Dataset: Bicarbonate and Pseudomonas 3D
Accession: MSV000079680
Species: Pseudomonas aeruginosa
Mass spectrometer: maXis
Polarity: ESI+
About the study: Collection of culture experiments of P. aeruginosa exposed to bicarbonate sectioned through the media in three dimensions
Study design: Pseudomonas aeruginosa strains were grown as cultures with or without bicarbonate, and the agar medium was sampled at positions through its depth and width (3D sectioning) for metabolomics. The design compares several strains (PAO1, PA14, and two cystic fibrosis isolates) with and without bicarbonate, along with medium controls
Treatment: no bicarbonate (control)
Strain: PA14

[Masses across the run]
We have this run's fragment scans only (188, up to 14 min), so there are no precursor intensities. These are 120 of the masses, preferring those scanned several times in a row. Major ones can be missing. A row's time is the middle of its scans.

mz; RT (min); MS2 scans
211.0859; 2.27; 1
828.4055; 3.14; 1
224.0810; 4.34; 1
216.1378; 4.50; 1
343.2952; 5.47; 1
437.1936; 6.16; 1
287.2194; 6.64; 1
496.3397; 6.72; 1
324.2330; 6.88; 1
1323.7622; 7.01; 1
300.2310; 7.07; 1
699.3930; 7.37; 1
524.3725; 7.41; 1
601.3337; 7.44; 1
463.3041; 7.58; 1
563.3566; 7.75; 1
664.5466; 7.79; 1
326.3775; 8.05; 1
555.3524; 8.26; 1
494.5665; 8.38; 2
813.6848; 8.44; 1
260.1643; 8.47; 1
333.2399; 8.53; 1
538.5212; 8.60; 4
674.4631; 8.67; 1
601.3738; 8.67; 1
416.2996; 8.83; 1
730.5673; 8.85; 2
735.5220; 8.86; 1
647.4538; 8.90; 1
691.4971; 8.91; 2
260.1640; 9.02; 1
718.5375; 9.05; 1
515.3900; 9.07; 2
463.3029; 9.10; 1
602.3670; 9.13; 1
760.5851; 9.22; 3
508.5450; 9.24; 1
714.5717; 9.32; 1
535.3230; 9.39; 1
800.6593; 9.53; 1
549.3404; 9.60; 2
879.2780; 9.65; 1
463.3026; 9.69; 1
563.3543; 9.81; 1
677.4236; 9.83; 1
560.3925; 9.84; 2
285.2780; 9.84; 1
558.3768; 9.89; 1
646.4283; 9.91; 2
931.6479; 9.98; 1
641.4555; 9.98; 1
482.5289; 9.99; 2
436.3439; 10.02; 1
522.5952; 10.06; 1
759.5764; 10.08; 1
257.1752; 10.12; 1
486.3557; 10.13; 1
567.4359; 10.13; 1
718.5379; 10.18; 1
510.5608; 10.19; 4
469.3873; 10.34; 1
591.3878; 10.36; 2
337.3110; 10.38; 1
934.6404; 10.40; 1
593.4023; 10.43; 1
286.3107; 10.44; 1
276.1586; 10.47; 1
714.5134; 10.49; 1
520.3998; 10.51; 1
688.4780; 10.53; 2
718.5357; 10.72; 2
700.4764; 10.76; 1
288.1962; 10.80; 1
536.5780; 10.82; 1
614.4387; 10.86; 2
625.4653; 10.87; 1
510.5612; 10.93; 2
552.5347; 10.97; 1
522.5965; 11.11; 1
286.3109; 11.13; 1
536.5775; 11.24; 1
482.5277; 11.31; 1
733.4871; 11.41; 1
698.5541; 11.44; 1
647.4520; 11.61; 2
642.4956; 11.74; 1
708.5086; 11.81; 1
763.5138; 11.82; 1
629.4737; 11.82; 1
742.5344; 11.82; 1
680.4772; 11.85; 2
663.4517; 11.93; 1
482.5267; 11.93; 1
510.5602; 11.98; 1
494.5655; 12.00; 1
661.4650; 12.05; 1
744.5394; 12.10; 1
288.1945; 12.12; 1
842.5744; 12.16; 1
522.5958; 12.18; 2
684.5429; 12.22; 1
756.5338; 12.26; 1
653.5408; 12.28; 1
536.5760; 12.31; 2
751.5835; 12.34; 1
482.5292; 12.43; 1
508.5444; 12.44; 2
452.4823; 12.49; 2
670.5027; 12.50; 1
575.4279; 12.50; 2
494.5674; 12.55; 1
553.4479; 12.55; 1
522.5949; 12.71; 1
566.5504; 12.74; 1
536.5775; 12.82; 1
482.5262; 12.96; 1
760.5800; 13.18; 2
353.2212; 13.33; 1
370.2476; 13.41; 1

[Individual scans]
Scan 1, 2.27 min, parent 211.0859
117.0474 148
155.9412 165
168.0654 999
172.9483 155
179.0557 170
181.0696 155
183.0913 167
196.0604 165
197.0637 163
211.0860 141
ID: C13H11N2O+; most likely C13H10N2O as [M+H]+. No structure assigned. Some main peaks are unassigned, so the spectrum may be mixed.

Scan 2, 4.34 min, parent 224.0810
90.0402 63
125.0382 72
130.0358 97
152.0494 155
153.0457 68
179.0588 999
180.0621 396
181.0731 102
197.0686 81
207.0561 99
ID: C13H10N3O+; most likely C13H9N3O as [M+H]+. No structure assigned. This scan alone may not settle the call.
Candidates for C13H9N3O [M+H]+, with the chance of each:
- phenazine-1-carboxamide, NC(=O)c1cccc2nc3ccccc3nc12: 28%
- other: 72%
Annotated peaks:
- 207.0561 = C13H7N2O+ (loss of NH3)
- 179.0588 = C12H7N2+ (loss of CH3NO)
- 152.0494 = C11H6N+ (loss of C2H4N2O)

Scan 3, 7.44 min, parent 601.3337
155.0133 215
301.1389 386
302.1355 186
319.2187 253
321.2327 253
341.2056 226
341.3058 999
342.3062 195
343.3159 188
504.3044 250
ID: A weak lead: LPI 18:0, C27H53O12P, [M+H]+.
Annotated peaks:
- 341.3058 = C21H41O3+
- 341.2056 = C15H34O6P+
- 302.1355 = C14H22O7+•
- 301.1389 = C11H26O7P+

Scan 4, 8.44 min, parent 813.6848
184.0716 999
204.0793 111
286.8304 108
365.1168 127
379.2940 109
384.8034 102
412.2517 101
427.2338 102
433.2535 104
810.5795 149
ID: Level 3: SM 42:2;O2 | C47H93N2O6P | [M+H]+.
Annotated peaks:
- 184.0716 = C5H15NO4P+

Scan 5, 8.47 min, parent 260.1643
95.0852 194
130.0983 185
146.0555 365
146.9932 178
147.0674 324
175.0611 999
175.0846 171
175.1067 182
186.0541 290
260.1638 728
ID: C16H22NO2+; most likely C16H21NO2 as [M+H]+. No structure assigned. Some main peaks are unassigned, so the spectrum may be mixed.

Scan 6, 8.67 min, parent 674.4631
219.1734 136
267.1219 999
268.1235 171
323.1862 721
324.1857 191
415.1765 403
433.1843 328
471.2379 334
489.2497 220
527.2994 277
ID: [M+NH4]+ of C39H60O8, probably CC(C)(C)c1cc(CCC(=O)OCC(CO)(CO)COC(=O)CCc2cc(C(C)(C)C)c(O)c(C(C)(C)C)c2)cc(C(C)(C)C)c1O. Likely class: Benzene and substituted derivatives.
Candidates for C39H60O8 [M+NH4]+, with the chance of each:
- CC(C)(C)c1cc(CCC(=O)OCC(CO)(CO)COC(=O)CCc2cc(C(C)(C)C)c(O)c(C(C)(C)C)c2)cc(C(C)(C)C)c1O: 73%
- other: 27%
Annotated peaks:
- 489.2497 = C27H37O8+ (loss of C12H27N)
- 433.1843 = C23H29O8+
- 324.1857 = C25H24+•
- 323.1862 = C18H27O5+
- 267.1219 = C14H19O5+
- 219.1734 = C15H23O+ (piece *Cc1cc(C(C)(C)C)c(O)c(C(C)(C)C)c1)

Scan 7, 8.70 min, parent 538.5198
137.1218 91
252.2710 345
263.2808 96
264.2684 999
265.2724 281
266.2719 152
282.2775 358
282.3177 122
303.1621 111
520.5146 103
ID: Cer 18:1;O2/16:0, C34H67NO3, [M+H]+; ceramide by its class-specific fragments.
Annotated peaks:
- 282.2775 = C18H36NO+
- 264.2684 = C18H34N+

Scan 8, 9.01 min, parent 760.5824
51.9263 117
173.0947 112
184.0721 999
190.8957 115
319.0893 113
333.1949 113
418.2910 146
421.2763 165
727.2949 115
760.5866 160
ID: Fragments are those of a phosphatidylcholine. Mass fits PC 34:1, C42H82NO8P, as [M+H]+. Only the total of carbons and double bonds is known.
Annotated peaks:
- 760.5866 = C42H83NO8P+ precursor
- 184.0721 = C5H15NO4P+
- 173.0947 = C12H13O+

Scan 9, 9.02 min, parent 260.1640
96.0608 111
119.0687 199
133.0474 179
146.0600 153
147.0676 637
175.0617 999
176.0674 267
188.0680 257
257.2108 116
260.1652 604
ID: Likely 2-heptyl-3-hydroxy-4(1H)-Quinolone, CCCCCCCc1nc2ccccc2c(O)c1O or a close isomer (C16H21NO2, [M+H]+). Likely class: Quinolines and derivatives.
Candidates for C16H21NO2 [M+H]+, with the chance of each:
- 2-heptyl-3-hydroxy-4(1H)-Quinolone, CCCCCCCc1nc2ccccc2c(O)c1O: 43%
- other: 57%
Annotated peaks:
- 260.1652 = C16H22NO2+ precursor
- 175.0617 = C10H9NO2+•
- 147.0676 = C9H9NO+•
- 146.0600 = C9H8NO+ (loss of C7H14O)

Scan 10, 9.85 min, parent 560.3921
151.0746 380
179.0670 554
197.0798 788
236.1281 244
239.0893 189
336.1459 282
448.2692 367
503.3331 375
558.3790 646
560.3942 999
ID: C31H55NNaO6+; most likely C31H55NO6 as [M+Na]+. No structure assigned. This scan alone may not settle the call.
Annotated peaks:
- 560.3942 = C31H55NNaO6+ precursor
- 503.3331 = C28H48NaO6+ (loss of C3H7N)
- 448.2692 = C23H39NNaO6+ (loss of C8H16)
- 236.1281 = C13H18NO3+
- 197.0798 = C10H13O4+
- 179.0670 = C8H12NaO3+
- 151.0746 = C9H11O2+

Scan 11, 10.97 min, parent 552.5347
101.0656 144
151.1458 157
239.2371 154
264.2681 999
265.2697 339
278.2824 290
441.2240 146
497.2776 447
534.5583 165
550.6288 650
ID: A weak lead: Cer 35:1;O2, C35H69NO3, [M+H]+. Some main peaks are unassigned, so the spectrum may be mixed.

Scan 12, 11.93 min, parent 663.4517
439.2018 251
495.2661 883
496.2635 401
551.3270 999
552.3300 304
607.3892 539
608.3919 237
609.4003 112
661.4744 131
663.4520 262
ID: Likely Tris(2,4-di-tert-butylphenyl)phosphate, CC(C)(C)c1ccc(OP(=O)(Oc2ccc(C(C)(C)C)cc2C(C)(C)C)Oc2ccc(C(C)(C)C)cc2C(C)(C)C)c(C(C)(C)C)c1 or a close isomer (C42H63O4P, [M+H]+). Likely class: Organic phosphoric acids and derivatives.
Candidates for C42H63O4P [M+H]+, with the chance of each:
- Tris(2,4-di-tert-butylphenyl)phosphate, CC(C)(C)c1ccc(OP(=O)(Oc2ccc(C(C)(C)C)cc2C(C)(C)C)Oc2ccc(C(C)(C)C)cc2C(C)(C)C)c(C(C)(C)C)c1: 43%
- other: 57%
Annotated peaks:
- 663.4520 = C42H64O4P+ precursor
- 607.3892 = C38H56O4P+ (loss of C4H8)
- 551.3270 = C34H48O4P+ (loss of C8H16)
- 495.2661 = C30H40O4P+ (loss of C12H24)
- 439.2018 = C26H32O4P+

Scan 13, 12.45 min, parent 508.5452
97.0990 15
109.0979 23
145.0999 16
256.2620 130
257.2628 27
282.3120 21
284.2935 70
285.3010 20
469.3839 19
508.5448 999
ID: C34H70NO+; most likely C34H69NO as [M+H]+. No structure assigned.

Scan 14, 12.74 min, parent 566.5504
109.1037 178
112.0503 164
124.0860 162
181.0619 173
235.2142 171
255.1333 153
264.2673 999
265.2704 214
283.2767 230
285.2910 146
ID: A weak lead: Cer 36:1;O2, C36H71NO3, [M+H]+. Some main peaks are unassigned, so the spectrum may be mixed.

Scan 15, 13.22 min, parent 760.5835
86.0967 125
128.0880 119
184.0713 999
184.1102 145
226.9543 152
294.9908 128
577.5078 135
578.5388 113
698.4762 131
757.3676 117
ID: [M+H]+ of PC 34:1, C42H82NO8P (rule-based lipid annotation). Sum composition; the individual chains are not resolved.
Annotated peaks:
- 184.1102 = C6H19NO3P+
- 86.0967 = C5H12N+

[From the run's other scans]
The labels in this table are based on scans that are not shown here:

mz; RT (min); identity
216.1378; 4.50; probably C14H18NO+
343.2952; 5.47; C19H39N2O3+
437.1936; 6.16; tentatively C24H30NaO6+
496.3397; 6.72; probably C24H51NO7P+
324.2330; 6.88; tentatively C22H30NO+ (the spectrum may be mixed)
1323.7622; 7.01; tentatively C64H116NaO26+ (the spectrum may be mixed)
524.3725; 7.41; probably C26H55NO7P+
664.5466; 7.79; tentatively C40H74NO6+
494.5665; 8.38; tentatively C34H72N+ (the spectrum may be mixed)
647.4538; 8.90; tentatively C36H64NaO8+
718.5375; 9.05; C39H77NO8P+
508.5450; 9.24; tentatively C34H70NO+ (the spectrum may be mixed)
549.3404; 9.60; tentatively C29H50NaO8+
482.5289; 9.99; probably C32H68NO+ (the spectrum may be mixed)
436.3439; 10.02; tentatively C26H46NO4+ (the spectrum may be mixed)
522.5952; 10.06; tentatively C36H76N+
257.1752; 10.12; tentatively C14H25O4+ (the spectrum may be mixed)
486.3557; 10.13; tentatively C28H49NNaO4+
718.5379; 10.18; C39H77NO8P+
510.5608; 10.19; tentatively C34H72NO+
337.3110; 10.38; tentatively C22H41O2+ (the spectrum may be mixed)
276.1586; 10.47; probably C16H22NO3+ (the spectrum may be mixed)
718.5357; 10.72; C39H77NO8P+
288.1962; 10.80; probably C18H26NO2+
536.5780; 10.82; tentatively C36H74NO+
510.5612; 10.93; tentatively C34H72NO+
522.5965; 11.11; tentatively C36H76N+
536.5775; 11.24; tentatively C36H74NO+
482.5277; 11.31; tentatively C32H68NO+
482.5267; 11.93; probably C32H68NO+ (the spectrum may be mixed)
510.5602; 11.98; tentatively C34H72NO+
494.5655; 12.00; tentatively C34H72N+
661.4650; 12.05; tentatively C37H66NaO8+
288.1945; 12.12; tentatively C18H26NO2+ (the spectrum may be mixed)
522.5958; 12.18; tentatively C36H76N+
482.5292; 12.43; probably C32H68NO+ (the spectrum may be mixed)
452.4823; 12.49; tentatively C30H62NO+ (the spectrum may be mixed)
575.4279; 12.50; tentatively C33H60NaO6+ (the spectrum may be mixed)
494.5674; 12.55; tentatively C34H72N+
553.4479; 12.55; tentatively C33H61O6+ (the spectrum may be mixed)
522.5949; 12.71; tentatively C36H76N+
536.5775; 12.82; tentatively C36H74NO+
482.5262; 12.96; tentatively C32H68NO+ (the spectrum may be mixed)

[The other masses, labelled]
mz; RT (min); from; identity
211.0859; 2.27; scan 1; probably C13H10N2O [M+H]+ (the spectrum may be mixed)
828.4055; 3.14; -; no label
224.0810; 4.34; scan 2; probably C13H9N3O [M+H]+
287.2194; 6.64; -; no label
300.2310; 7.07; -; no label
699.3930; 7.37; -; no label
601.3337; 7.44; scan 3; tentatively LPI 18:0, C27H53O12P [M+H]+
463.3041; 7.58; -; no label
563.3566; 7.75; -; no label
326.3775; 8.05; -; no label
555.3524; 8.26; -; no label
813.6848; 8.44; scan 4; SM 42:2;O2, C47H93N2O6P [M+H]+
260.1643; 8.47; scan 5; probably C16H21NO2 [M+H]+ (the spectrum may be mixed)
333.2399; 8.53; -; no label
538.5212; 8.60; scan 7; Cer 18:1;O2/16:0, C34H67NO3 [M+H]+
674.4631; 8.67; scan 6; likely CC(C)(C)c1cc(CCC(=O)OCC(CO)(CO)COC(=O)CCc2cc(C(C)(C)C)c(O)c(C(C)(C)C)c2)cc(C(C)(C)C)c1O, C39H60O8 [M+NH4]+, usually a lab contaminant
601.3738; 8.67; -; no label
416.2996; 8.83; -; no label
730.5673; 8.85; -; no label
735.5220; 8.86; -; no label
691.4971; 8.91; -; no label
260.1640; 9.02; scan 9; likely 2-heptyl-3-hydroxy-4(1H)-Quinolone or an isomer, C16H21NO2 [M+H]+
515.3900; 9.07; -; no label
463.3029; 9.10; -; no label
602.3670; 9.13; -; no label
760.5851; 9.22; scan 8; PC 34:1, C42H82NO8P [M+H]+
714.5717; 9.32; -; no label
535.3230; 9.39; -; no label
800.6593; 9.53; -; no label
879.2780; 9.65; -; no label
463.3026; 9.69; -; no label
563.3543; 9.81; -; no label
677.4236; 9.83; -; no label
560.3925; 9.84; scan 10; probably C31H55NO6 [M+Na]+
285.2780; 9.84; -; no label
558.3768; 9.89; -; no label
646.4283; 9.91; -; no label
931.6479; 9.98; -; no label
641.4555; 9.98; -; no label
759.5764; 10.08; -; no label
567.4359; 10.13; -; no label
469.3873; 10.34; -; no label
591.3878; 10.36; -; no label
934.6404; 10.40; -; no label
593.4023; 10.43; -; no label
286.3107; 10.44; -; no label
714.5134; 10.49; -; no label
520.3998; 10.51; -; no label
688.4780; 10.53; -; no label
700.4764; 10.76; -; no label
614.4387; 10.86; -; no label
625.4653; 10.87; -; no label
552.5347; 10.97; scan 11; tentatively Cer 35:1;O2, C35H69NO3 [M+H]+ (the spectrum may be mixed)
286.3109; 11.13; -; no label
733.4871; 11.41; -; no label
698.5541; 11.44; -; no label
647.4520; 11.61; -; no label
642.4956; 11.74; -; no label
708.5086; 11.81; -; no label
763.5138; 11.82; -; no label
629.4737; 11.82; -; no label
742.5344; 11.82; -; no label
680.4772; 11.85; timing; probably [M+NH4]+ of the molecule that gives 663.4517 (likely Tris(2,4-di-tert-butylphenyl)phosphate or an isomer), usually a lab contaminant
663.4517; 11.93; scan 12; likely Tris(2,4-di-tert-butylphenyl)phosphate or an isomer, C42H63O4P [M+H]+, usually a lab contaminant
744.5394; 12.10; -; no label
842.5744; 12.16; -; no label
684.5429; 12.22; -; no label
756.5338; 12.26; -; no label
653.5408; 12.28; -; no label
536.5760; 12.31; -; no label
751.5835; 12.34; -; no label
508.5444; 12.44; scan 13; probably C34H69NO [M+H]+
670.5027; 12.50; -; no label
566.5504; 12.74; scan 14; tentatively Cer 36:1;O2, C36H71NO3 [M+H]+ (the spectrum may be mixed)
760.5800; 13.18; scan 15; PC 34:1, C42H82NO8P [M+H]+
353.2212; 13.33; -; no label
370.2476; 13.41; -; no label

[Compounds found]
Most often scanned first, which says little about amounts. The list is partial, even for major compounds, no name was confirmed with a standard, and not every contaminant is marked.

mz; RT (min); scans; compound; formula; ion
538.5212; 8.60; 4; Cer 18:1;O2/16:0; C34H67NO3; [M+H]+
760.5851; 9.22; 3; PC 34:1; C42H82NO8P; [M+H]+
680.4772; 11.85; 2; likely Tris(2,4-di-tert-butylphenyl)phosphate or an isomer, usually a lab contaminant; C42H63O4P; probably [M+NH4]+
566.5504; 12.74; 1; tentatively Cer 36:1;O2 (the spectrum may be mixed); C36H71NO3; [M+H]+
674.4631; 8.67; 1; likely CC(C)(C)c1cc(CCC(=O)OCC(CO)(CO)COC(=O)CCc2cc(C(C)(C)C)c(O)c(C(C)(C)C)c2)cc(C(C)(C)C)c1O, usually a lab contaminant; C39H60O8; [M+NH4]+
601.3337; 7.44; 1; tentatively LPI 18:0; C27H53O12P; [M+H]+
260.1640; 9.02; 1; likely 2-heptyl-3-hydroxy-4(1H)-Quinolone or an isomer; C16H21NO2; [M+H]+
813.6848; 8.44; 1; SM 42:2;O2; C47H93N2O6P; [M+H]+
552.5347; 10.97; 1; tentatively Cer 35:1;O2 (the spectrum may be mixed); C35H69NO3; [M+H]+